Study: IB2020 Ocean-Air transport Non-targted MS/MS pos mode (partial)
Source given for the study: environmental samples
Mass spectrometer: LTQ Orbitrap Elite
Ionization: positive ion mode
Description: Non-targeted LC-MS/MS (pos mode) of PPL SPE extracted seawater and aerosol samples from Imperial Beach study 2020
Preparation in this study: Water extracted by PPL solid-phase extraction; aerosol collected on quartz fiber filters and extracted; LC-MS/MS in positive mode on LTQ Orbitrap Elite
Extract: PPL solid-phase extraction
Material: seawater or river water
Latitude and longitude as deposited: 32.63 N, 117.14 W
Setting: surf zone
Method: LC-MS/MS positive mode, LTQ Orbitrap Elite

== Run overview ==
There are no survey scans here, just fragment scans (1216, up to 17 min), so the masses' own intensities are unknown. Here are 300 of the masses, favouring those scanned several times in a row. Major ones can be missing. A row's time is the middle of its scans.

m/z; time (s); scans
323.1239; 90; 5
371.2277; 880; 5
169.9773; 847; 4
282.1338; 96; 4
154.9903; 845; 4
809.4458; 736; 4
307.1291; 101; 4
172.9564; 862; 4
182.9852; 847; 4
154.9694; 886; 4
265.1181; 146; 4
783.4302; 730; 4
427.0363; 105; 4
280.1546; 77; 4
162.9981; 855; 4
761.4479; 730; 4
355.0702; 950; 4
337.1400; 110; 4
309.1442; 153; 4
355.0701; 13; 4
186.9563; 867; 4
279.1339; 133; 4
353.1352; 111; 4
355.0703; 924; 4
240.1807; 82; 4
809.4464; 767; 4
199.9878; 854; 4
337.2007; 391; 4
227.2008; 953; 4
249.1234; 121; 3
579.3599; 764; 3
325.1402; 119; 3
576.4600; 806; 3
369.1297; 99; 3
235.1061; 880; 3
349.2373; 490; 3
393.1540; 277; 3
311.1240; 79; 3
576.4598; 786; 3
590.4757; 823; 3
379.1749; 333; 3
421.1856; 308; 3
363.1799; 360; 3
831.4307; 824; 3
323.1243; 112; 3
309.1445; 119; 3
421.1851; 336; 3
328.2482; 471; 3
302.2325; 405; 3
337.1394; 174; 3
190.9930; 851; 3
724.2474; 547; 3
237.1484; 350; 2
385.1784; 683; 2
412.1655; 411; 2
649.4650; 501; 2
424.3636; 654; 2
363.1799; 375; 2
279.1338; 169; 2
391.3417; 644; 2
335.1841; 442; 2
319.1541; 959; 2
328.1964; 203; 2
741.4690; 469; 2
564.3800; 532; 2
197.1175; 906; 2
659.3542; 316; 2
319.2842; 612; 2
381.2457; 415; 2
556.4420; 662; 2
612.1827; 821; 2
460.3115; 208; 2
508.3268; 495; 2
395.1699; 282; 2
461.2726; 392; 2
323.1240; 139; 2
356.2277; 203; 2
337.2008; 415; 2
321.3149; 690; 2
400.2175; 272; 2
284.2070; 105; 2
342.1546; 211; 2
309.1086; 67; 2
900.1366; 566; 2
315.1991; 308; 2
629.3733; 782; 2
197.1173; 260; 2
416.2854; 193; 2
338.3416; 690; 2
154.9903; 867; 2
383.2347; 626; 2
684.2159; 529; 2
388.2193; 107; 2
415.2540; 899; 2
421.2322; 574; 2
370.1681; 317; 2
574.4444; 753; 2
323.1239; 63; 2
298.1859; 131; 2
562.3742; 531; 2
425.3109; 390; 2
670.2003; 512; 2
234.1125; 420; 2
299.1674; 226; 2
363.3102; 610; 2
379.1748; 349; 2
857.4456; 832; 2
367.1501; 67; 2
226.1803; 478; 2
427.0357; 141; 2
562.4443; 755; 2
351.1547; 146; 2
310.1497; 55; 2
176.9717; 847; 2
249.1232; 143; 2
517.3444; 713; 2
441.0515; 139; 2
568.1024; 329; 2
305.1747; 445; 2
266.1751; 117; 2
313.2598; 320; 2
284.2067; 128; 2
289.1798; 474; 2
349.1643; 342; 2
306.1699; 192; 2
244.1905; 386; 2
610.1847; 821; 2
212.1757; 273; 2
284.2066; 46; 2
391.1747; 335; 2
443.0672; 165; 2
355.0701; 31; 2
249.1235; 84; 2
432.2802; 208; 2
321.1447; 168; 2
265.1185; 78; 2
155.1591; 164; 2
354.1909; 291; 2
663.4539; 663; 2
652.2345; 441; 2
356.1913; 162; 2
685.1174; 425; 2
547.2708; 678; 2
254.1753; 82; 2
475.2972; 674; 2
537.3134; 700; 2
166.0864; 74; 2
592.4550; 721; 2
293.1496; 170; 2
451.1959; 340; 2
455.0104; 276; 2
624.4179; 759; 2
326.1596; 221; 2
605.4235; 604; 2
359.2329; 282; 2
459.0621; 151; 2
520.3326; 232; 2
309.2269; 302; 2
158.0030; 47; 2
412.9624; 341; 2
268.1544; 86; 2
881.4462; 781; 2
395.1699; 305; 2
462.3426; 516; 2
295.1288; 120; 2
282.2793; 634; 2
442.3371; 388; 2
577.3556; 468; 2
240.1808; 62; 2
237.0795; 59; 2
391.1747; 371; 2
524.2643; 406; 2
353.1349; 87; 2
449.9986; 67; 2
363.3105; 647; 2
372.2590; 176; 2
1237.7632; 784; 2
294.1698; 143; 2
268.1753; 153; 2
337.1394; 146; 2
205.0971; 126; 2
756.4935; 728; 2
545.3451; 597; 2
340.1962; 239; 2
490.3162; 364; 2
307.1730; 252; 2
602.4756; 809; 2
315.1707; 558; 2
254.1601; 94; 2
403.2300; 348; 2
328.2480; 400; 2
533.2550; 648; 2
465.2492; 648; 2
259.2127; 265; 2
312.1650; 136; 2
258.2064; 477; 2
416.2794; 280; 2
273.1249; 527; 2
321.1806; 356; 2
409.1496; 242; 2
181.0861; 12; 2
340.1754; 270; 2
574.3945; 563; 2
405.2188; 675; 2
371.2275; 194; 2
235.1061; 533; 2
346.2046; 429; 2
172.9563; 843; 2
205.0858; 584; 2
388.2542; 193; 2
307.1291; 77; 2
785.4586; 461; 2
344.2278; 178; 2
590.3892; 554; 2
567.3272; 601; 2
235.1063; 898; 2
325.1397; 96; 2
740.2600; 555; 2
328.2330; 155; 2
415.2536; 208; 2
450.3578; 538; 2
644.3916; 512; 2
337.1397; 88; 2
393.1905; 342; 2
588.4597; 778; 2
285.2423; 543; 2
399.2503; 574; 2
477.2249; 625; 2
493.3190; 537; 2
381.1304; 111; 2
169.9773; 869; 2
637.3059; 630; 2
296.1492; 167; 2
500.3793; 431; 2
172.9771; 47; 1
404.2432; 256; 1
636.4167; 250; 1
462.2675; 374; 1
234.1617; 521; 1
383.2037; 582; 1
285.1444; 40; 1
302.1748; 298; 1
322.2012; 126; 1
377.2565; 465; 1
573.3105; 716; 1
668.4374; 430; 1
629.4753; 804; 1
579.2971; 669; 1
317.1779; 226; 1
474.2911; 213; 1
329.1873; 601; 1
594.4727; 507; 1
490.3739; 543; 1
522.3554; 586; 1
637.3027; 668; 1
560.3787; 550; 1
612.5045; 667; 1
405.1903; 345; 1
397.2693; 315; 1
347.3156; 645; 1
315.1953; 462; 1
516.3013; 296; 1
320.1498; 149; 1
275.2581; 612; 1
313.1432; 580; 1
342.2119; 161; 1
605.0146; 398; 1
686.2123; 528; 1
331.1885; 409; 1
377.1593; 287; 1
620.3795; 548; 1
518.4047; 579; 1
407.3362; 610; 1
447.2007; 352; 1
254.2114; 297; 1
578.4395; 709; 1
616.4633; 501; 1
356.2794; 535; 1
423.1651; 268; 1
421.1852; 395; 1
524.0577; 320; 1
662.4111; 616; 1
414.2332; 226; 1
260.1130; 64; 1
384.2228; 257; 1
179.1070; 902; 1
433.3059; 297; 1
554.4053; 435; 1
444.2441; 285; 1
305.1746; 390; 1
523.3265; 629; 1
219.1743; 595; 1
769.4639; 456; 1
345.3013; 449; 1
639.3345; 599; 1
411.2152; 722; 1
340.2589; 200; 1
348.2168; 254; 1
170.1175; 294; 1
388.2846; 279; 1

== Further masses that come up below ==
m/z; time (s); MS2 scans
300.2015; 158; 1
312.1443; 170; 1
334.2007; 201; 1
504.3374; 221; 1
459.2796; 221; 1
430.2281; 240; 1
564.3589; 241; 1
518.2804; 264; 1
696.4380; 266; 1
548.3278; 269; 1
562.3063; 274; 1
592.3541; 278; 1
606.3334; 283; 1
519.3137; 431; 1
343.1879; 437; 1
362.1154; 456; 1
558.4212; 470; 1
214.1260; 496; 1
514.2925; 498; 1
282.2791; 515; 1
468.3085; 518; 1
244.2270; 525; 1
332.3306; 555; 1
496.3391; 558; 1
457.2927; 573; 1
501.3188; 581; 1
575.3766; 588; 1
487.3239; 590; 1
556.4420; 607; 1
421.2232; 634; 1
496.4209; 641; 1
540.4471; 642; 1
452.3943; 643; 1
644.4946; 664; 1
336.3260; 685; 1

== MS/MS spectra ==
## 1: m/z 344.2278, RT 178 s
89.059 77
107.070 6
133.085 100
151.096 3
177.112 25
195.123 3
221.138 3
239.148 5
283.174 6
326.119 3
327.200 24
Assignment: Best structure, with high confidence: heptaethylene glycol, OCCOCCOCCOCCOCCOCCOCCO (C14H30O8, [M+NH4]+). Estimated probability 0.95. Class: Organooxygen compounds.
Peaks: 89.059 = C4H9O2+ (piece *CCOCCO); 107.070 = C4H11O3+ (piece *OCCOCCO); 133.085 = C6H13O3+ (piece *CCOCCOCCO); 177.112 = C8H17O4+ (piece *CCOCCOCCOCCO); 239.148 = C10H23O6+ (piece *OCCOCCOCCOCCOCCO); 283.174 = C12H27O7+ (piece *OCCOCCOCCOCCOCCOCCO); 327.200 = C14H31O8+ loss of NH3
Candidates for C14H30O8 [M+NH4]+, with the chance of each: heptaethylene glycol, OCCOCCOCCOCCOCCOCCOCCO, p=0.95; not listed, p=0.05

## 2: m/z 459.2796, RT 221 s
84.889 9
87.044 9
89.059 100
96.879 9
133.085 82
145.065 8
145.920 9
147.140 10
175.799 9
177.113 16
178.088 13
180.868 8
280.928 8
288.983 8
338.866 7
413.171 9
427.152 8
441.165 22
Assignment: Likely decaethylene glycol, OCCOCCOCCOCCOCCOCCOCCOCCOCCOCCO (C20H42O11, [M+H]+). A better scan would help confirm this. Estimated probability 0.77.
Peaks: 87.044 = C4H7O2+; 89.059 = C4H9O2+ (piece *CCOCCO); 133.085 = C6H13O3+ (piece *CCOCCOCCO); 145.065 = C10H9O+
Candidates for C20H42O11 [M+H]+, with the chance of each: decaethylene glycol, OCCOCCOCCOCCOCCOCCOCCOCCOCCOCCO, p=0.77; not listed, p=0.23

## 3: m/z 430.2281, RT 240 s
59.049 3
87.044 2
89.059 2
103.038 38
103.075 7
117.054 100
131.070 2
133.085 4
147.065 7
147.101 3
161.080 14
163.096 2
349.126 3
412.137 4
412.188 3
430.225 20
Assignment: Likely COC(=O)COCCOCCOCCOCCOCCOCCOCC(=O)O (C17H32O11, [M+NH4]+). Estimated probability 0.73. Class: Carboxylic acids and derivatives.
Peaks: 103.038 = C4H7O3+; 103.075 = C5H11O2+; 117.054 = C5H9O3+ (piece *CCOCC(=O)OC); 133.085 = C6H13O3+; 147.065 = C6H11O4+; 161.080 = C7H13O4+ (piece *CCOCCOCC(=O)OC); 430.225 = C17H36NO11+ precursor
Candidates for C17H32O11 [M+NH4]+, with the chance of each: COC(=O)COCCOCCOCCOCCOCCOCCOCC(=O)O, p=0.73; not listed, p=0.27

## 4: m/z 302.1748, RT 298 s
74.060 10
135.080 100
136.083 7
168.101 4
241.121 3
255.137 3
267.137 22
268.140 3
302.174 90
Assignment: [M+H]+ of C18H23NO3; best candidate, uncertain: 4-[2-[4-(3-amino-2-hydroxypropoxy)phenyl]propan-2-yl]phenol, CC(C)(c1ccc(O)cc1)c1ccc(OCC(O)CN)cc1. Estimated probability 0.60. Class: Benzene and substituted derivatives.
Peaks: 74.060 = C3H8NO+; 135.080 = C9H11O+ loss of C9H13NO2; 267.137 = C18H19O2+ loss of H2O + NH3; 302.174 = C18H24NO3+ precursor
Candidates, with the chance of each: 4-[2-[4-(3-amino-2-hydroxypropoxy)phenyl]propan-2-yl]phenol, CC(C)(c1ccc(O)cc1)c1ccc(OCC(O)CN)cc1 as [M+H]+, p=0.60; 4-[2-[4-(oxiran-2-ylmethoxy)phenyl]propan-2-yl]phenol, CC(C)(c1ccc(O)cc1)c1ccc(OCC2CO2)cc1 as [M+NH4]+, p=0.03; not listed, p=0.37

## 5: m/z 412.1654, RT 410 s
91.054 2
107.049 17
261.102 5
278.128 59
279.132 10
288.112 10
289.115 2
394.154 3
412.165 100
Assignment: Neutral formula C25H21N3O3 ([M+H]+); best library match Coelenteramide, SMILES c1cc(O)ccc1CC(=O)Nc1ncc(-c2ccc(O)cc2)nc1Cc1ccccc1. Class: Benzene and substituted derivatives.
Peaks: 91.054 = C7H7+ benzyl/tropylium; 107.049 = C7H7O+ hydroxybenzyl; 261.102 = C17H13N2O+ (piece *c1ncc(-c2ccc(O)cc2)nc1Cc1ccccc1); 278.128 = C17H16N3O+ (piece *Nc1ncc(-c2ccc(O)cc2)nc1Cc1ccccc1); 288.112 = C18H14N3O+ loss of C7H8O2; 394.154 = C25H20N3O2+ loss of H2O; 412.165 = C25H22N3O3+ precursor

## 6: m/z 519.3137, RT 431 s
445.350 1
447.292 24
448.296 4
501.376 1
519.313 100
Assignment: [M+Na]+ of C24H48O10; best candidate, uncertain: CCCCCCCOCCOCCOCCOCCOCCOCCOCCOCCC(=O)O. Estimated probability 0.67.
Peaks: 447.292 = C21H44NaO8+ loss of C3H4O2; 519.313 = C24H48NaO10+ precursor
Candidates for C24H48O10 [M+Na]+, with the chance of each: CCCCCCCOCCOCCOCCOCCOCCOCCOCCOCCC(=O)O, p=0.67; CC(O)COC(C)COC(C)COC(C)COC(C)COC(C)COC(C)COCCC(=O)O, p=0.05; not listed, p=0.28

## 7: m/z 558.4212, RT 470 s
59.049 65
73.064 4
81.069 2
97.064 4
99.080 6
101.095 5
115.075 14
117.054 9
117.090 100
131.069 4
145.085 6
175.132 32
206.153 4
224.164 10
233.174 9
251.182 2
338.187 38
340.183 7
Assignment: Likely PPG (9), CC(O)COC(C)COC(C)COC(C)COC(C)COC(C)COC(C)COC(C)COC(C)CO (C27H56O10, [M+NH4]+). Estimated probability 0.89. Class: Organooxygen compounds.
Peaks: 59.049 = C3H7O+; 97.064 = C6H9O+; 99.080 = C6H11O+; 101.095 = C6H13O+; 115.075 = C6H11O2+; 117.054 = C5H9O3+; 117.090 = C6H13O2+; 145.085 = C7H13O3+; 175.132 = C9H19O3+; 206.153 = C13H20NO+; 224.164 = C13H22NO2+; 233.174 = C12H25O4+
Candidates for C27H56O10 [M+NH4]+, with the chance of each: PPG (9), CC(O)COC(C)COC(C)COC(C)COC(C)COC(C)COC(C)COC(C)COC(C)CO, p=0.89; not listed, p=0.11

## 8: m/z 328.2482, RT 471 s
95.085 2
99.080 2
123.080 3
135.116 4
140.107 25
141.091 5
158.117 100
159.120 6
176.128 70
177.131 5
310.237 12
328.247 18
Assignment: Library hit: CC(C)CC1NC(=O)CCCCCCCC(C)OC(=O)CC1O; C18H33NO4; [M+H]+. A positional isomer or stereoisomer could give the same spectrum.
Peaks: 123.080 = C8H11O+; 135.116 = C10H15+ loss of C8H19NO4; 140.107 = C8H14NO+ loss of C10H20O3; 158.117 = C8H16NO2+ loss of C10H18O2; 176.128 = C8H18NO3+ loss of C10H16O; 310.237 = C18H32NO3+ loss of H2O; 328.247 = C18H34NO4+ precursor

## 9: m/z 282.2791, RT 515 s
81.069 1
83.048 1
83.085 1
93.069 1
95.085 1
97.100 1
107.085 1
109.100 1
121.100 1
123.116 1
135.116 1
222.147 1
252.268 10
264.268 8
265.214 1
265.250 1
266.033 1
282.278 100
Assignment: Probably SPB 18:1;O2, C18H37NO2, as [M+H-H2O]+. Estimated probability 0.79.
Peaks: 81.069 = C6H9+; 83.048 = C5H7O+ loss of C13H29N; 83.085 = C6H11+ loss of C12H25NO; 93.069 = C7H9+; 95.085 = C7H11+ loss of C11H25NO; 97.100 = C7H13+ loss of C11H23NO; 107.085 = C8H11+; 109.100 = C8H13+ loss of C10H23NO; 121.100 = C9H13+; 123.116 = C9H15+ loss of C9H21NO; 135.116 = C10H15+; 252.268 = C17H34N+ loss of CH2O; 264.268 = C18H34N+ loss of H2O; 282.278 = C18H36NO+ precursor

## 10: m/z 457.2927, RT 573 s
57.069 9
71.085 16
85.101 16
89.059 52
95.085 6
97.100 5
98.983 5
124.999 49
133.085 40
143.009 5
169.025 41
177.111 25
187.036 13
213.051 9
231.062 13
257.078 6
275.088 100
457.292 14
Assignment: [M+H]+ of C21H45O8P; a weak lead is CCCCCCCCCCCCCOCCOCCOCCOCCOP(=O)(O)O or something close to it. Estimated probability 0.51. Class: Organic phosphoric acids and derivatives.
Peaks: 57.069 = C4H9+; 71.085 = C5H11+; 85.101 = C6H13+; 89.059 = C4H9O2+; 95.085 = C7H11+; 97.100 = C7H13+; 98.983 = H4O4P+; 124.999 = C2H6O4P+; 133.085 = C6H13O3+; 143.009 = C2H8O5P+; 169.025 = C4H10O5P+; 177.111 = C8H17O4+; 187.036 = C4H12O6P+; 213.051 = C6H14O6P+; 231.062 = C6H16O7P+; 257.078 = C8H18O7P+; 275.088 = C8H20O8P+ loss of C13H26; 457.292 = C21H46O8P+ precursor
Candidates for C21H45O8P [M+H]+, with the chance of each: CCCCCCCCCCCCCOCCOCCOCCOCCOP(=O)(O)O, p=0.32; CC(C)CCCCCCCCCCOCCOCCOCCOCCOP(=O)(O)O (in silico), p=0.03; not listed, p=0.65

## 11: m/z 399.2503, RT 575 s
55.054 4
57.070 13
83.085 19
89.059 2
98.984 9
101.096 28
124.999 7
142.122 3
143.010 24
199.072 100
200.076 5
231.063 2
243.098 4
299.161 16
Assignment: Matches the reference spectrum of Tri(butoxyethyl)phosphate. Formula C18H39O7P, ion [M+H]+, structure C(CCC)OCCOP(=O)(OCCOCCCC)OCCOCCCC. Isomers are not excluded. Belongs to Organic phosphoric acids and derivatives.
Peaks: 57.070 = C4H9+; 83.085 = C6H11+; 98.984 = H4O4P+; 101.096 = C6H13O+; 124.999 = C2H6O4P+; 143.010 = C2H8O5P+; 199.072 = C6H16O5P+; 243.098 = C8H20O6P+ loss of C10H20O; 299.161 = C12H28O6P+ loss of C6H12O

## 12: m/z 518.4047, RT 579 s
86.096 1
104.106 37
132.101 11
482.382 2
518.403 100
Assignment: [M+H]+ of C28H55NO7; a weak lead is LDGCC 18:0, CCCCCCCCCCCCCCCCCC(=O)OCC(O)COC(OCC[N+](C)(C)C)C(=O)[O-] or something close to it. Estimated probability 0.61.
Peaks: 104.106 = C5H14NO+; 132.101 = C6H14NO2+; 482.382 = C28H52NO5+ loss of 2 H2O; 518.403 = C28H56NO7+ precursor

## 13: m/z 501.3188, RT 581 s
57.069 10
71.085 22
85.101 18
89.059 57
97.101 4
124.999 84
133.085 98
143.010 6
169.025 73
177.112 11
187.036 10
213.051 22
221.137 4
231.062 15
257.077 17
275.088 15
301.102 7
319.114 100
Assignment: [M+H]+ of C23H49O9P; a weak lead is CCCCCCCCCCCCCOCCOCCOCCOCCOCCOP(=O)(O)O or something close to it. Estimated probability 0.51. Class: Organic phosphoric acids and derivatives.
Peaks: 57.069 = C4H9+; 71.085 = C5H11+; 85.101 = C6H13+; 89.059 = C4H9O2+; 124.999 = C2H6O4P+; 133.085 = C6H13O3+; 143.010 = C2H8O5P+; 169.025 = C4H10O5P+; 177.112 = C8H17O4+; 187.036 = C4H12O6P+; 213.051 = C6H14O6P+; 231.062 = C6H16O7P+; 257.077 = C8H18O7P+; 275.088 = C8H20O8P+; 319.114 = C10H24O9P+ loss of C13H26
Candidates for C23H49O9P [M+H]+, with the chance of each: CCCCCCCCCCCCCOCCOCCOCCOCCOCCOP(=O)(O)O, p=0.21; not listed, p=0.79

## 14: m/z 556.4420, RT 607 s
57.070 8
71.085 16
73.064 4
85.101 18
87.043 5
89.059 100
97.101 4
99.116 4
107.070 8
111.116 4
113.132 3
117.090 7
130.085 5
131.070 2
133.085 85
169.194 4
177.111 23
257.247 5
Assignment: [M+NH4]+ of C28H58O9; a weak lead is Octaethylene glycol monododecyl ether, CCCCCCCCCCCCOCCOCCOCCOCCOCCOCCOCCOCCO or something close to it. Estimated probability 0.57. Class: Organooxygen compounds.
Peaks: 57.070 = C4H9+; 71.085 = C5H11+; 73.064 = C4H9O+; 85.101 = C6H13+; 87.043 = C4H7O2+; 89.059 = C4H9O2+; 107.070 = C4H11O3+; 117.090 = C6H13O2+; 133.085 = C6H13O3+; 177.111 = C8H17O4+; 257.247 = C16H33O2+

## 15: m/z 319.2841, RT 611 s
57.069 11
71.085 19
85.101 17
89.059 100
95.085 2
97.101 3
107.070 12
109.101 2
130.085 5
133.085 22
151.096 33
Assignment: Triethylene Glycol Monododecyl Ether, C18H38O4, [M+H]+, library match (level 2). SMILES CCCCCCCCCCCCOCCOCCOCCO Chain, branch and double-bond positions are not determined.
Peaks: 57.069 = C4H9+; 71.085 = C5H11+; 85.101 = C6H13+; 97.101 = C7H13+; 107.070 = C4H11O3+; 151.096 = C6H15O4+ loss of C12H24

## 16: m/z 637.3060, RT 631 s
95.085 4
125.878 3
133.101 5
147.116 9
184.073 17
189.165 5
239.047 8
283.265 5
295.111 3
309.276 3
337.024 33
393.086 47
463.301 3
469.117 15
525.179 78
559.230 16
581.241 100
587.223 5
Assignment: [M+H]+ of C33H50O8P2; best candidate, uncertain: CC(C)(C)c1ccc(OP2(=O)OCC3(CO2)COP(=O)(Oc2ccc(C(C)(C)C)cc2C(C)(C)C)OC3)c(C(C)(C)C)c1. A better scan would help confirm this. Estimated probability 0.59.
Peaks: 133.101 = C10H13+; 147.116 = C11H15+; 337.024 = C18H10O5P+; 393.086 = C15H23O8P2+; 469.117 = C21H27O8P2+ loss of C12H24; 525.179 = C25H35O8P2+ loss of C8H16; 581.241 = C29H43O8P2+ loss of C4H8
Candidates for C33H50O8P2 [M+H]+, with the chance of each: CC(C)(C)c1ccc(OP2(=O)OCC3(CO2)COP(=O)(Oc2ccc(C(C)(C)C)cc2C(C)(C)C)OC3)c(C(C)(C)C)c1, p=0.59; not listed, p=0.41

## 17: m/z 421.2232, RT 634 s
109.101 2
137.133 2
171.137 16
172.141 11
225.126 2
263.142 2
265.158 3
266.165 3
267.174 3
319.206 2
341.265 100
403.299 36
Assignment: [M+Na]+ of C18H38O7S; a weak lead is 2-[2-(2-dodecoxyethoxy)ethoxy]ethyl hydrogen sulfate, CCCCCCCCCCCCOCCOCCOCCOS(=O)(=O)O or something close to it. A better scan would help confirm this. Estimated probability 0.58.
Peaks: 171.137 = C10H19O2+; 341.265 = C18H38NaO4+ loss of SO3

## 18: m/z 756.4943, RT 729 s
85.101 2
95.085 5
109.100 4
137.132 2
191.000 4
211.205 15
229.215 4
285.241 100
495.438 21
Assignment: sulfoquinovosyldiacylglycerol; SQDG 14:0_14:0; C37H70O12S; [M+NH4]+. The spectrum gives chain length, not branching or attachment site.
Peaks: 95.085 = C7H11+; 211.205 = C14H27O+; 229.215 = C14H29O2+; 285.241 = C17H33O3+; 495.438 = C31H59O4+

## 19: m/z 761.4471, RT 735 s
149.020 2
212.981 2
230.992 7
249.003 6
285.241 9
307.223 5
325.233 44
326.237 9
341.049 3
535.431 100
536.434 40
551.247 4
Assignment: Comes out with scan 18, and the two masses fit one molecule, C37H70O12S, as [M+NH4]+ there and [M+Na]+ here. A weak lead: SQDG 28:0, C37H70O12S, [M+Na]+. Estimated probability 0.69.
Peaks: 249.003 = C6H10NaO7S+; 285.241 = C17H33O3+; 307.223 = C17H32NaO3+; 325.233 = C17H34NaO4+; 535.431 = C31H60NaO5+

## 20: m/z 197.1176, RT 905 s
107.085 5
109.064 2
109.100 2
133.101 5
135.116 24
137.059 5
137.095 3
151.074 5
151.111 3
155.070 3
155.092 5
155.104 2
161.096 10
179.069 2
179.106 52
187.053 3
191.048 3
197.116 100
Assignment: [M+H]+ of C11H16O3; best candidate, uncertain: Loliolide, CC1(C)CC(O)CC2(C)OC(=O)C=C12. Estimated probability 0.60.
Peaks: 107.085 = C8H11+ loss of C3H6O3; 109.064 = C7H9O+ loss of C4H8O2; 133.101 = C10H13+ loss of CH2O2 + H2O; 135.116 = C10H15+ loss of CH2O3; 137.059 = C8H9O2+ loss of C3H8O; 137.095 = C9H13O+ loss of C2H4O2; 151.074 = C9H11O2+ loss of C2H6O; 151.111 = C10H15O+ loss of CH2O2; 155.070 = C8H11O3+ loss of C3H6; 161.096 = C11H13O+ loss of 2 H2O; 179.106 = C11H15O2+ loss of H2O; 197.116 = C11H17O3+ precursor
Candidates for C11H16O3 [M+H]+, with the chance of each: Loliolide, CC1(C)CC(O)CC2(C)OC(=O)C=C12, p=0.60; not listed, p=0.40

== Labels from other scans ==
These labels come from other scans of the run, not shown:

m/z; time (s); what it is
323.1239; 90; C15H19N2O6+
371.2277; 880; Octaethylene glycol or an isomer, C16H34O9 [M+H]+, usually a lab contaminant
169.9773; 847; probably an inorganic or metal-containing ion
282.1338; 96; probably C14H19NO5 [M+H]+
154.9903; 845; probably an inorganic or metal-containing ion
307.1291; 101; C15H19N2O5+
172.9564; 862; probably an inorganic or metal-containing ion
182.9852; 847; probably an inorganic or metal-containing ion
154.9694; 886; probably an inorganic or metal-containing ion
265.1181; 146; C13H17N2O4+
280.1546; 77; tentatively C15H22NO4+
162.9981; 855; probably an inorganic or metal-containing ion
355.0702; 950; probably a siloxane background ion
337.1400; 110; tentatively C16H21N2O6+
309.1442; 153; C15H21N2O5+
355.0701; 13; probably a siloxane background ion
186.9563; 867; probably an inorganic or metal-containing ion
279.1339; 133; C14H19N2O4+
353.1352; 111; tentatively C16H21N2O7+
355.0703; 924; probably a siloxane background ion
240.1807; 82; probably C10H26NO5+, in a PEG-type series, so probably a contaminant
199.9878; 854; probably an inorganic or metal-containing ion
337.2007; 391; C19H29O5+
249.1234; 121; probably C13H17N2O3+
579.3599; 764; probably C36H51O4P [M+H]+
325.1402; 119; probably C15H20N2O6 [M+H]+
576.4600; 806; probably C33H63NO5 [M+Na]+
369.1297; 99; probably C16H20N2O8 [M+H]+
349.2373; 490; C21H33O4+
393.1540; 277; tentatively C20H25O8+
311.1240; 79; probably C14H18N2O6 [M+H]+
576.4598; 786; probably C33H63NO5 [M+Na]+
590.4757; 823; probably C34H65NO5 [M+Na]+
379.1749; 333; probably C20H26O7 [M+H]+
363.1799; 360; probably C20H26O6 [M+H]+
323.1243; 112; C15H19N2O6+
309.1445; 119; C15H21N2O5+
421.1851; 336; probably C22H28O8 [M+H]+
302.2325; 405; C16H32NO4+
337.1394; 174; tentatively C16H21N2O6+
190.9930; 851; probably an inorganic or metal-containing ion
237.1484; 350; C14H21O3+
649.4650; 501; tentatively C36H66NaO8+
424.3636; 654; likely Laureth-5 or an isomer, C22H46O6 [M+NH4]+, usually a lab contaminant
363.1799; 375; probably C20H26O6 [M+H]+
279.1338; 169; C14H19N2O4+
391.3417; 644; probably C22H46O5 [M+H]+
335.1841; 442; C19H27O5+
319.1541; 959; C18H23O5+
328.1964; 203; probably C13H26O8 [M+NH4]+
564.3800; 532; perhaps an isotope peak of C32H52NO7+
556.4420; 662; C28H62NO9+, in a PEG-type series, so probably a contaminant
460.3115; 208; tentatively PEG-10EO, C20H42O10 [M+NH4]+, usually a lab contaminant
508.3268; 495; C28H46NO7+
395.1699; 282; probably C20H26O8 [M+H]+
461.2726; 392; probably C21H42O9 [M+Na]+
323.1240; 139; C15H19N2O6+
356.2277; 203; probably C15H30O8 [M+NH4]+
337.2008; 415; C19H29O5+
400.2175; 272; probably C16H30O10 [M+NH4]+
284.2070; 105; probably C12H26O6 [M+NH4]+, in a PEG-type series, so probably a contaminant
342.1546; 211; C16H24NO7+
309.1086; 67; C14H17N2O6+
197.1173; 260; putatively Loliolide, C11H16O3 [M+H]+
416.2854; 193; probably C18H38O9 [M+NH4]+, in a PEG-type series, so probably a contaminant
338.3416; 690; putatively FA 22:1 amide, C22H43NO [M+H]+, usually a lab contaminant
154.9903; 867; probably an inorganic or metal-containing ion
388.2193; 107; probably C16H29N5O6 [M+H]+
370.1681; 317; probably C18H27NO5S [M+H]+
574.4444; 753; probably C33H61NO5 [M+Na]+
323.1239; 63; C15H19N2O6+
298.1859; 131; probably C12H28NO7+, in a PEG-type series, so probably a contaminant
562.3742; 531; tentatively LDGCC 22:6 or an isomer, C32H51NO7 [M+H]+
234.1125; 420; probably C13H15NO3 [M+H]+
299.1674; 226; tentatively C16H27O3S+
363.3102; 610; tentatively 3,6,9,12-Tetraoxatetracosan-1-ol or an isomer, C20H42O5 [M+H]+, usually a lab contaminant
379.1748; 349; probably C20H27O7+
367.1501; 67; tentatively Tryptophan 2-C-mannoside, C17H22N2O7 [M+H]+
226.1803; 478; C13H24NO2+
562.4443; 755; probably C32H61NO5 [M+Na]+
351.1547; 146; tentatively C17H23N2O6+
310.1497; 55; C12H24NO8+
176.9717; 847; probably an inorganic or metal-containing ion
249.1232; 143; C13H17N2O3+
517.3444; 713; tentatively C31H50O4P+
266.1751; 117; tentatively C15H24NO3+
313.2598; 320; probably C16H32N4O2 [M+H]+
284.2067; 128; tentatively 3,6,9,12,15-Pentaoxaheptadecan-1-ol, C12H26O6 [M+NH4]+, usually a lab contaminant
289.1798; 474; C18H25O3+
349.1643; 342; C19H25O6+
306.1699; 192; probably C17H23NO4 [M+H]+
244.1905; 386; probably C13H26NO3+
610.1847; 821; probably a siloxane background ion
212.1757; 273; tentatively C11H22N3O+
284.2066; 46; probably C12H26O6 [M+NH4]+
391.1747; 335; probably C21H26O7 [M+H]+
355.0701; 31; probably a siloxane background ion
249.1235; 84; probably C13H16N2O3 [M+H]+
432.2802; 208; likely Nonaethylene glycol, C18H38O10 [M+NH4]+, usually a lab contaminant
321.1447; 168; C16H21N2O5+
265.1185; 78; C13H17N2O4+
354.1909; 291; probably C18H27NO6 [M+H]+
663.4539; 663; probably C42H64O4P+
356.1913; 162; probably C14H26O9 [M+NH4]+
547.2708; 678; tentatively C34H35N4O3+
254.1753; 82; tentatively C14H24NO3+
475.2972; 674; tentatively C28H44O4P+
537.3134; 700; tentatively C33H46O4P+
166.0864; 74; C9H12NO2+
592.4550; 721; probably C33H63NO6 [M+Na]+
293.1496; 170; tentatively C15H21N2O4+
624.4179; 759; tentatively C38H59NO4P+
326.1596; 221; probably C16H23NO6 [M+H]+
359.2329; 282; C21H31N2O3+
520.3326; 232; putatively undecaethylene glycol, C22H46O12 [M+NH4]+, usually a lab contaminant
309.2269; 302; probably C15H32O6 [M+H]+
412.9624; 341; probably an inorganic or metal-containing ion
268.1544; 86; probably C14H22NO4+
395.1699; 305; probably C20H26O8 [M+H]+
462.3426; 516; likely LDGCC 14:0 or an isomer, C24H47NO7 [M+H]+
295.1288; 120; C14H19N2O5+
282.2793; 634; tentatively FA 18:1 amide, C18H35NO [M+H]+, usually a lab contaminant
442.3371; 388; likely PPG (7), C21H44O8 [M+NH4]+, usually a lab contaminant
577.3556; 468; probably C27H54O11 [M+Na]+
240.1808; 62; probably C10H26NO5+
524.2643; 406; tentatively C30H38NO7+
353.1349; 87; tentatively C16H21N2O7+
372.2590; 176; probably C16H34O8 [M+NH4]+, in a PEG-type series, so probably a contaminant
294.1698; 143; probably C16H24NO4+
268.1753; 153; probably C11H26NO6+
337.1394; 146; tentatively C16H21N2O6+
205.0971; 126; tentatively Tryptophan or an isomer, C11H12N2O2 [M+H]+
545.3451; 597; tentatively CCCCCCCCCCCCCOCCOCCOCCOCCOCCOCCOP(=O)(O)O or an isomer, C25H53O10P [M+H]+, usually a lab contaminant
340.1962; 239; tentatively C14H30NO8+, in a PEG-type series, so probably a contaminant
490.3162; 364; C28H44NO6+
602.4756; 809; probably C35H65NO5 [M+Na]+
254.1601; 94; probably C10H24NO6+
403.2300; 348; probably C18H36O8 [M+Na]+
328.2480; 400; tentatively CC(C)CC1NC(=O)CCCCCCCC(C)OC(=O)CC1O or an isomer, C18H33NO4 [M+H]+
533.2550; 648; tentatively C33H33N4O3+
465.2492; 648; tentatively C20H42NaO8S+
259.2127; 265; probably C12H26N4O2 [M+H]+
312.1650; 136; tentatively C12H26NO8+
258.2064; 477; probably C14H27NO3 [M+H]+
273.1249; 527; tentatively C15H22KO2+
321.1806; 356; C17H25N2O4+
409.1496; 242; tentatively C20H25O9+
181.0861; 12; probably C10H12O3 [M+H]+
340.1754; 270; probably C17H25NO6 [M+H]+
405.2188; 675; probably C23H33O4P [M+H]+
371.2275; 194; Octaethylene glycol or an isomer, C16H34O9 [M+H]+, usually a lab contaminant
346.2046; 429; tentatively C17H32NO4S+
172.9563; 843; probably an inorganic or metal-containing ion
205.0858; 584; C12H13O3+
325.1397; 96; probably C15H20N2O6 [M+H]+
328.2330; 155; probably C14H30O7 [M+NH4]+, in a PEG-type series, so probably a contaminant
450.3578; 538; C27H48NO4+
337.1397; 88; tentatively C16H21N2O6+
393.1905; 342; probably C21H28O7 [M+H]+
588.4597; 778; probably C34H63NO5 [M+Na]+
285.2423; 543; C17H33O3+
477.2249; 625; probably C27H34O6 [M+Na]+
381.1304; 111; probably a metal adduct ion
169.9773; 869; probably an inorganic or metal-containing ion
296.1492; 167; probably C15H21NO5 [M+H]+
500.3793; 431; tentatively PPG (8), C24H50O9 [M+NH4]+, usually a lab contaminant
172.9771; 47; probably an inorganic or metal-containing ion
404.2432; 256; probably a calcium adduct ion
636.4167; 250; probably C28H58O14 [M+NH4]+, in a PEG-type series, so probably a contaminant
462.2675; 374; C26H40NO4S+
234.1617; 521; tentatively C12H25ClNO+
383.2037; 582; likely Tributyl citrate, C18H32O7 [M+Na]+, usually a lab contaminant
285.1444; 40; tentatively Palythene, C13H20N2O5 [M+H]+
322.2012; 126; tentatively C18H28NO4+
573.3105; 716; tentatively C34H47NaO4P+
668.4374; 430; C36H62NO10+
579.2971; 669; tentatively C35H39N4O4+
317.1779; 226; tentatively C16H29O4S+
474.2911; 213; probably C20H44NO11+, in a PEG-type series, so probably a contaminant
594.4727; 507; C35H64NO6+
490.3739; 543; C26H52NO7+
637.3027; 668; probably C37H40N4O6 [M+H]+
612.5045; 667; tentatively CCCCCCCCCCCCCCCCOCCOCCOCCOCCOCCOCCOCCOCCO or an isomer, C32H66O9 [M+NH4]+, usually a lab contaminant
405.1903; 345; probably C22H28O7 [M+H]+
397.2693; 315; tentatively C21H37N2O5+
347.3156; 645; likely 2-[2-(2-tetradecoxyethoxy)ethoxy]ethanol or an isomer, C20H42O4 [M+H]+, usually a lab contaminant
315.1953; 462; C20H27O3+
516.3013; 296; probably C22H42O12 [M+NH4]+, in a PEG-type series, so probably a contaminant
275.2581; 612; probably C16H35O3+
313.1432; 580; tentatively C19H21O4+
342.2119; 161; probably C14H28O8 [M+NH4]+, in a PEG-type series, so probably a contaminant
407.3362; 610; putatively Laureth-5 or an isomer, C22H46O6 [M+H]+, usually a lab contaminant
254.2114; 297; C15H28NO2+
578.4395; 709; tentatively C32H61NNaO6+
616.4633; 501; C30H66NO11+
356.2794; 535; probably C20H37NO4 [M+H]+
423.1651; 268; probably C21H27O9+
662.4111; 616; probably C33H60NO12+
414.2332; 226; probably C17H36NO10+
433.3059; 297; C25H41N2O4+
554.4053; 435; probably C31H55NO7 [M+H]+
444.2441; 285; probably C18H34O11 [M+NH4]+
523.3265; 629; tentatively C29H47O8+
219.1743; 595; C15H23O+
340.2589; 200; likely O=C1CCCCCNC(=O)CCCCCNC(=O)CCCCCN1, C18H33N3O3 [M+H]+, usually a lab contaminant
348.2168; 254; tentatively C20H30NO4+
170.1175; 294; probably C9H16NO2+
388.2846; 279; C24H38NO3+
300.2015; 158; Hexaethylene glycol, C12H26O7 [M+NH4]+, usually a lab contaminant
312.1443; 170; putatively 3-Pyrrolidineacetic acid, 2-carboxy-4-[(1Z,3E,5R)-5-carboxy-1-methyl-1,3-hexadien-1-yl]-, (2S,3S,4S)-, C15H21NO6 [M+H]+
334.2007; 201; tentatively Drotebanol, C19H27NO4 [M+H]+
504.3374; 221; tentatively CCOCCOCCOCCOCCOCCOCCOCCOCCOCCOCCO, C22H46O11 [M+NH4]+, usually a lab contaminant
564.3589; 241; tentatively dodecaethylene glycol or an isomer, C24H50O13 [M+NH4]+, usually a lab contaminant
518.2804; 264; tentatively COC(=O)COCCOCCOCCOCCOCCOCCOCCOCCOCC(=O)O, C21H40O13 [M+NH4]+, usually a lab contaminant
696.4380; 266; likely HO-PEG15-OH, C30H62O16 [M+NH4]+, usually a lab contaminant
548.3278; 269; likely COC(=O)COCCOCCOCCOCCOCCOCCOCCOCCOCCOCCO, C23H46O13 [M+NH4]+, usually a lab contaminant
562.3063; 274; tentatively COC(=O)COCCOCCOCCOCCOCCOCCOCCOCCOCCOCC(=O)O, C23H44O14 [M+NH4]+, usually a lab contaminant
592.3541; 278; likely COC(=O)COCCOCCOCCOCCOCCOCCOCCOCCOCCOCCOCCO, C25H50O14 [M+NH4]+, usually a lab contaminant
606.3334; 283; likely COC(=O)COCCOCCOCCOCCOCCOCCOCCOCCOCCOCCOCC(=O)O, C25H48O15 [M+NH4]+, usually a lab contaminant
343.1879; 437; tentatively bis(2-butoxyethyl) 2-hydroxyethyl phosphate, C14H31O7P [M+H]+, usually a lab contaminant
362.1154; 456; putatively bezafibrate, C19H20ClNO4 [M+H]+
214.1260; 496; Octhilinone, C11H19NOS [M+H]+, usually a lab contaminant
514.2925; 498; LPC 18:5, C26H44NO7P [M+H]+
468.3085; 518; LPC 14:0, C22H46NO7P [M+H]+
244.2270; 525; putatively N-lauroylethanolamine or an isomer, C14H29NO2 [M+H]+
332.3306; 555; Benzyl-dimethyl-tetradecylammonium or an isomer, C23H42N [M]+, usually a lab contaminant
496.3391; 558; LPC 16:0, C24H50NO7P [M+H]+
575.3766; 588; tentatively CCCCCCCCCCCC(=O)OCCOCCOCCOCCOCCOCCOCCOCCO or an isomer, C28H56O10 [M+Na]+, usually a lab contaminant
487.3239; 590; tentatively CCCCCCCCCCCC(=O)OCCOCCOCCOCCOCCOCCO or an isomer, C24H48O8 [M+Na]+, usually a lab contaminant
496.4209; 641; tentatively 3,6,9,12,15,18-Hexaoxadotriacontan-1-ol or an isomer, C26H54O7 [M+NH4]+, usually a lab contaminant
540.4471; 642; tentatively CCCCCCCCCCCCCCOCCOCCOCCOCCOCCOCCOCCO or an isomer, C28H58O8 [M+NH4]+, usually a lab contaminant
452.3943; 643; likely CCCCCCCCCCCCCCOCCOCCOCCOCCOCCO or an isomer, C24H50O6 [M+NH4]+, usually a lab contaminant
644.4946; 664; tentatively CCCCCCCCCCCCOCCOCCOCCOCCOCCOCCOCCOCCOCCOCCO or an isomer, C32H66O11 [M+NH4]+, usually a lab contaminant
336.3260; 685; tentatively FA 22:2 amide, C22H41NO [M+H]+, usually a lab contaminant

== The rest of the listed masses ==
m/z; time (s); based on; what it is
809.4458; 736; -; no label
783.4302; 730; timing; probably [M+2Na-H]+ of the molecule that gives 756.4935 (SQDG 14:0_14:0)
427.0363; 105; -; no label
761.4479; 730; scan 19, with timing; probably [M+Na]+ of the molecule that gives 756.4935 (SQDG 14:0_14:0)
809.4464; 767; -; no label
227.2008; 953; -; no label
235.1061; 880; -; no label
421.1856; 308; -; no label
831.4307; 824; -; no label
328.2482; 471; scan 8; putatively CC(C)CC1NC(=O)CCCCCCCC(C)OC(=O)CC1O, C18H33NO4 [M+H]+
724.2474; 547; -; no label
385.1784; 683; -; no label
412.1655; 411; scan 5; putatively Coelenteramide, C25H21N3O3 [M+H]+
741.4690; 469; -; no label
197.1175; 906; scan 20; tentatively Loliolide, C11H16O3 [M+H]+
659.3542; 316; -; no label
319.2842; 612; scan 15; putatively Triethylene Glycol Monododecyl Ether or an isomer, C18H38O4 [M+H]+, usually a lab contaminant
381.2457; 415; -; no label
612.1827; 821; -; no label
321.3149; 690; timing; probably [M+H-NH3]+ of the molecule that gives 338.3416 (putatively FA 22:1 amide), usually a lab contaminant
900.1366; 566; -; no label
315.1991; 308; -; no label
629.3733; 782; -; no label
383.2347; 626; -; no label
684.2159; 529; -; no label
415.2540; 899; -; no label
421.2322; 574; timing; probably [M+Na]+ of the molecule that gives 399.2503 (putatively Tri(butoxyethyl)phosphate), usually a lab contaminant
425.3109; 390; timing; probably [M+H]+ of the molecule that gives 442.3371 (likely PPG (7)), usually a lab contaminant
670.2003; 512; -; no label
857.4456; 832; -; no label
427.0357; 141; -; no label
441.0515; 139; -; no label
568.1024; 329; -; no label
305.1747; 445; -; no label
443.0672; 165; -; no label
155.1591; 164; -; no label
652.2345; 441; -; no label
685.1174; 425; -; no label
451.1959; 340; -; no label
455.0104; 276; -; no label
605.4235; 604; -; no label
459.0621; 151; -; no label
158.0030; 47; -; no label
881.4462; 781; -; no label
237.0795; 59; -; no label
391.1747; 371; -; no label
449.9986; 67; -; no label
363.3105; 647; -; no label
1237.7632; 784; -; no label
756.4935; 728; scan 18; SQDG 14:0_14:0, C37H70O12S [M+NH4]+
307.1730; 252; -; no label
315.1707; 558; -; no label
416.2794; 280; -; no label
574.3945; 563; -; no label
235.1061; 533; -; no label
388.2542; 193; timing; probably [M+NH4]+ of the molecule that gives 371.2275 (Octaethylene glycol or an isomer), usually a lab contaminant
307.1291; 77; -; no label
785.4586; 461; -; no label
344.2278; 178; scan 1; heptaethylene glycol, C14H30O8 [M+NH4]+, usually a lab contaminant
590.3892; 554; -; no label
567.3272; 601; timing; probably [M+Na]+ of the molecule that gives 545.3451 (tentatively CCCCCCCCCCCCCOCCOCCOCCOCCOCCOCCOP(=O)(O)O or an isomer), usually a lab contaminant
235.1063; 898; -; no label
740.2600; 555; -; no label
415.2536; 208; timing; probably [M+H]+ of the molecule that gives 432.2802 (likely Nonaethylene glycol), usually a lab contaminant
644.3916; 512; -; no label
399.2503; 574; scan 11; putatively Tri(butoxyethyl)phosphate, C18H39O7P [M+H]+, usually a lab contaminant
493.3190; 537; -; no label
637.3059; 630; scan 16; tentatively CC(C)(C)c1ccc(OP2(=O)OCC3(CO2)COP(=O)(Oc2ccc(C(C)(C)C)cc2C(C)(C)C)OC3)c(C(C)(C)C)c1, C33H50O8P2 [M+H]+, usually a lab contaminant
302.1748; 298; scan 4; tentatively 4-[2-[4-(3-amino-2-hydroxypropoxy)phenyl]propan-2-yl]phenol, C18H23NO3 [M+H]+, usually a lab contaminant
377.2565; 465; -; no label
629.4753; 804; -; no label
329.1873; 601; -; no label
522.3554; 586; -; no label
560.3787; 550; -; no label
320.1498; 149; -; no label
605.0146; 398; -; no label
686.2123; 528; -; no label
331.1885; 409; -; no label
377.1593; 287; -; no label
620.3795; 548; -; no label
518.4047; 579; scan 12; tentatively LDGCC 18:0 or an isomer, C28H55NO7 [M+H]+
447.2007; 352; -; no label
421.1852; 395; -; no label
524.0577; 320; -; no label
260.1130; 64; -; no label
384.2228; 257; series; likely an ethoxylated polymer, in a series 44.026 Da apart in neutral mass
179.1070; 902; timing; probably [M+H-H2O]+ of the molecule that gives 197.1175 (tentatively Loliolide)
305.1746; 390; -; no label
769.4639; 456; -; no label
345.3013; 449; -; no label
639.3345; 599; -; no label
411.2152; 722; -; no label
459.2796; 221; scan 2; likely decaethylene glycol, C20H42O11 [M+H]+, usually a lab contaminant
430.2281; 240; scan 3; likely COC(=O)COCCOCCOCCOCCOCCOCCOCC(=O)O, C17H32O11 [M+NH4]+, usually a lab contaminant
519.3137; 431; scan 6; tentatively CCCCCCCOCCOCCOCCOCCOCCOCCOCCOCCC(=O)O, C24H48O10 [M+Na]+, usually a lab contaminant
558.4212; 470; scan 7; likely PPG (9), C27H56O10 [M+NH4]+, usually a lab contaminant
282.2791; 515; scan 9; likely SPB 18:1;O2, C18H37NO2 [M+H-H2O]+
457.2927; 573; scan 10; tentatively CCCCCCCCCCCCCOCCOCCOCCOCCOP(=O)(O)O or an isomer, C21H45O8P [M+H]+, usually a lab contaminant
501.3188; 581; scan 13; tentatively CCCCCCCCCCCCCOCCOCCOCCOCCOCCOP(=O)(O)O or an isomer, C23H49O9P [M+H]+, usually a lab contaminant
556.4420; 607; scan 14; tentatively Octaethylene glycol monododecyl ether or an isomer, C28H58O9 [M+NH4]+, usually a lab contaminant
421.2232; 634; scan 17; tentatively 2-[2-(2-dodecoxyethoxy)ethoxy]ethyl hydrogen sulfate or an isomer, C18H38O7S [M+Na]+, usually a lab contaminant

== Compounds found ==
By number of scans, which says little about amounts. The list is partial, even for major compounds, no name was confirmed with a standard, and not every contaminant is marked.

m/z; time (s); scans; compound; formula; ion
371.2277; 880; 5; Octaethylene glycol or an isomer, usually a lab contaminant; C16H34O9; [M+H]+
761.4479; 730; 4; SQDG 14:0_14:0; C37H70O12S; probably [M+Na]+
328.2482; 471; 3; putatively CC(C)CC1NC(=O)CCCCCCCC(C)OC(=O)CC1O; C18H33NO4; [M+H]+
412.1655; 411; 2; putatively Coelenteramide; C25H21N3O3; [M+H]+
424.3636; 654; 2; likely Laureth-5 or an isomer, usually a lab contaminant; C22H46O6; [M+NH4]+
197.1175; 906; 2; tentatively Loliolide; C11H16O3; [M+H]+
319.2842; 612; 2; putatively Triethylene Glycol Monododecyl Ether or an isomer, usually a lab contaminant; C18H38O4; [M+H]+
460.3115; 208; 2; tentatively PEG-10EO, usually a lab contaminant; C20H42O10; [M+NH4]+
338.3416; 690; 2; putatively FA 22:1 amide, usually a lab contaminant; C22H43NO; [M+H]+
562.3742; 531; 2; tentatively LDGCC 22:6 or an isomer; C32H51NO7; [M+H]+
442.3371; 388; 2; likely PPG (7), usually a lab contaminant; C21H44O8; [M+NH4]+
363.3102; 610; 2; tentatively 3,6,9,12-Tetraoxatetracosan-1-ol or an isomer, usually a lab contaminant; C20H42O5; [M+H]+
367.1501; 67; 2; tentatively Tryptophan 2-C-mannoside; C17H22N2O7; [M+H]+
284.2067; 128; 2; tentatively 3,6,9,12,15-Pentaoxaheptadecan-1-ol, usually a lab contaminant; C12H26O6; [M+NH4]+
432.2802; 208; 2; likely Nonaethylene glycol, usually a lab contaminant; C18H38O10; [M+NH4]+
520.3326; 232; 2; putatively undecaethylene glycol, usually a lab contaminant; C22H46O12; [M+NH4]+
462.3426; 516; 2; likely LDGCC 14:0 or an isomer; C24H47NO7; [M+H]+
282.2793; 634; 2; tentatively FA 18:1 amide, usually a lab contaminant; C18H35NO; [M+H]+
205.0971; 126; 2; tentatively Tryptophan or an isomer; C11H12N2O2; [M+H]+
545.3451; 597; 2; tentatively CCCCCCCCCCCCCOCCOCCOCCOCCOCCOCCOP(=O)(O)O or an isomer, usually a lab contaminant; C25H53O10P; [M+H]+
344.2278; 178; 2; heptaethylene glycol, usually a lab contaminant; C14H30O8; [M+NH4]+
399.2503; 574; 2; putatively Tri(butoxyethyl)phosphate, usually a lab contaminant; C18H39O7P; [M+H]+
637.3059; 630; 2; tentatively CC(C)(C)c1ccc(OP2(=O)OCC3(CO2)COP(=O)(Oc2ccc(C(C)(C)C)cc2C(C)(C)C)OC3)c(C(C)(C)C)c1, usually a lab contaminant; C33H50O8P2; [M+H]+
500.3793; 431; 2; tentatively PPG (8), usually a lab contaminant; C24H50O9; [M+NH4]+
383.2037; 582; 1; likely Tributyl citrate, usually a lab contaminant; C18H32O7; [M+Na]+
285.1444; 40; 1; tentatively Palythene; C13H20N2O5; [M+H]+
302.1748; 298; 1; tentatively 4-[2-[4-(3-amino-2-hydroxypropoxy)phenyl]propan-2-yl]phenol, usually a lab contaminant; C18H23NO3; [M+H]+
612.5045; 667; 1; tentatively CCCCCCCCCCCCCCCCOCCOCCOCCOCCOCCOCCOCCOCCO or an isomer, usually a lab contaminant; C32H66O9; [M+NH4]+
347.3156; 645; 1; likely 2-[2-(2-tetradecoxyethoxy)ethoxy]ethanol or an isomer, usually a lab contaminant; C20H42O4; [M+H]+
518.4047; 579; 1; tentatively LDGCC 18:0 or an isomer; C28H55NO7; [M+H]+
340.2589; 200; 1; likely O=C1CCCCCNC(=O)CCCCCNC(=O)CCCCCN1, usually a lab contaminant; C18H33N3O3; [M+H]+
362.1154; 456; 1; putatively bezafibrate; C19H20ClNO4; [M+H]+
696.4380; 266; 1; likely HO-PEG15-OH, usually a lab contaminant; C30H62O16; [M+NH4]+
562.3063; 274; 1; tentatively COC(=O)COCCOCCOCCOCCOCCOCCOCCOCCOCCOCC(=O)O, usually a lab contaminant; C23H44O14; [M+NH4]+
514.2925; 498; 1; LPC 18:5; C26H44NO7P; [M+H]+
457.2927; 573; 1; tentatively CCCCCCCCCCCCCOCCOCCOCCOCCOP(=O)(O)O or an isomer, usually a lab contaminant; C21H45O8P; [M+H]+
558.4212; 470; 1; likely PPG (9), usually a lab contaminant; C27H56O10; [M+NH4]+
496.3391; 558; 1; LPC 16:0; C24H50NO7P; [M+H]+
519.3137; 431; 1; tentatively CCCCCCCOCCOCCOCCOCCOCCOCCOCCOCCC(=O)O, usually a lab contaminant; C24H48O10; [M+Na]+
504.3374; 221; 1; tentatively CCOCCOCCOCCOCCOCCOCCOCCOCCOCCOCCO, usually a lab contaminant; C22H46O11; [M+NH4]+
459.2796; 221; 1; likely decaethylene glycol, usually a lab contaminant; C20H42O11; [M+H]+
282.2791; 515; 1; likely SPB 18:1;O2; C18H37NO2; [M+H-H2O]+
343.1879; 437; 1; tentatively bis(2-butoxyethyl) 2-hydroxyethyl phosphate, usually a lab contaminant; C14H31O7P; [M+H]+
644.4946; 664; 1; tentatively CCCCCCCCCCCCOCCOCCOCCOCCOCCOCCOCCOCCOCCOCCO or an isomer, usually a lab contaminant; C32H66O11; [M+NH4]+
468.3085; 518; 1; LPC 14:0; C22H46NO7P; [M+H]+
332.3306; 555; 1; Benzyl-dimethyl-tetradecylammonium or an isomer, usually a lab contaminant; C23H42N; [M]+
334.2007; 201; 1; tentatively Drotebanol; C19H27NO4; [M+H]+
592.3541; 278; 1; likely COC(=O)COCCOCCOCCOCCOCCOCCOCCOCCOCCOCCOCCO, usually a lab contaminant; C25H50O14; [M+NH4]+
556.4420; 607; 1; tentatively Octaethylene glycol monododecyl ether or an isomer, usually a lab contaminant; C28H58O9; [M+NH4]+
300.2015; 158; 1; Hexaethylene glycol, usually a lab contaminant; C12H26O7; [M+NH4]+
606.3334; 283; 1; likely COC(=O)COCCOCCOCCOCCOCCOCCOCCOCCOCCOCCOCC(=O)O, usually a lab contaminant; C25H48O15; [M+NH4]+
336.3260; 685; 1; tentatively FA 22:2 amide, usually a lab contaminant; C22H41NO; [M+H]+
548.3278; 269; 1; likely COC(=O)COCCOCCOCCOCCOCCOCCOCCOCCOCCOCCO, usually a lab contaminant; C23H46O13; [M+NH4]+
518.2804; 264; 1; tentatively COC(=O)COCCOCCOCCOCCOCCOCCOCCOCCOCC(=O)O, usually a lab contaminant; C21H40O13; [M+NH4]+
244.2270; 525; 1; putatively N-lauroylethanolamine or an isomer; C14H29NO2; [M+H]+
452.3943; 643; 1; likely CCCCCCCCCCCCCCOCCOCCOCCOCCOCCO or an isomer, usually a lab contaminant; C24H50O6; [M+NH4]+
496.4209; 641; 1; tentatively 3,6,9,12,15,18-Hexaoxadotriacontan-1-ol or an isomer, usually a lab contaminant; C26H54O7; [M+NH4]+
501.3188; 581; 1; tentatively CCCCCCCCCCCCCOCCOCCOCCOCCOCCOP(=O)(O)O or an isomer, usually a lab contaminant; C23H49O9P; [M+H]+
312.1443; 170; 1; putatively 3-Pyrrolidineacetic acid, 2-carboxy-4-[(1Z,3E,5R)-5-carboxy-1-methyl-1,3-hexadien-1-yl]-, (2S,3S,4S)-; C15H21NO6; [M+H]+
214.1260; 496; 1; Octhilinone, usually a lab contaminant; C11H19NOS; [M+H]+
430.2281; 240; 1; likely COC(=O)COCCOCCOCCOCCOCCOCCOCC(=O)O, usually a lab contaminant; C17H32O11; [M+NH4]+
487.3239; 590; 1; tentatively CCCCCCCCCCCC(=O)OCCOCCOCCOCCOCCOCCO or an isomer, usually a lab contaminant; C24H48O8; [M+Na]+
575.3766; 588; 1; tentatively CCCCCCCCCCCC(=O)OCCOCCOCCOCCOCCOCCOCCOCCO or an isomer, usually a lab contaminant; C28H56O10; [M+Na]+
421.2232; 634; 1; tentatively 2-[2-(2-dodecoxyethoxy)ethoxy]ethyl hydrogen sulfate or an isomer, usually a lab contaminant; C18H38O7S; [M+Na]+
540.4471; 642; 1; tentatively CCCCCCCCCCCCCCOCCOCCOCCOCCOCCOCCOCCO or an isomer, usually a lab contaminant; C28H58O8; [M+NH4]+
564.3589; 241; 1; tentatively dodecaethylene glycol or an isomer, usually a lab contaminant; C24H50O13; [M+NH4]+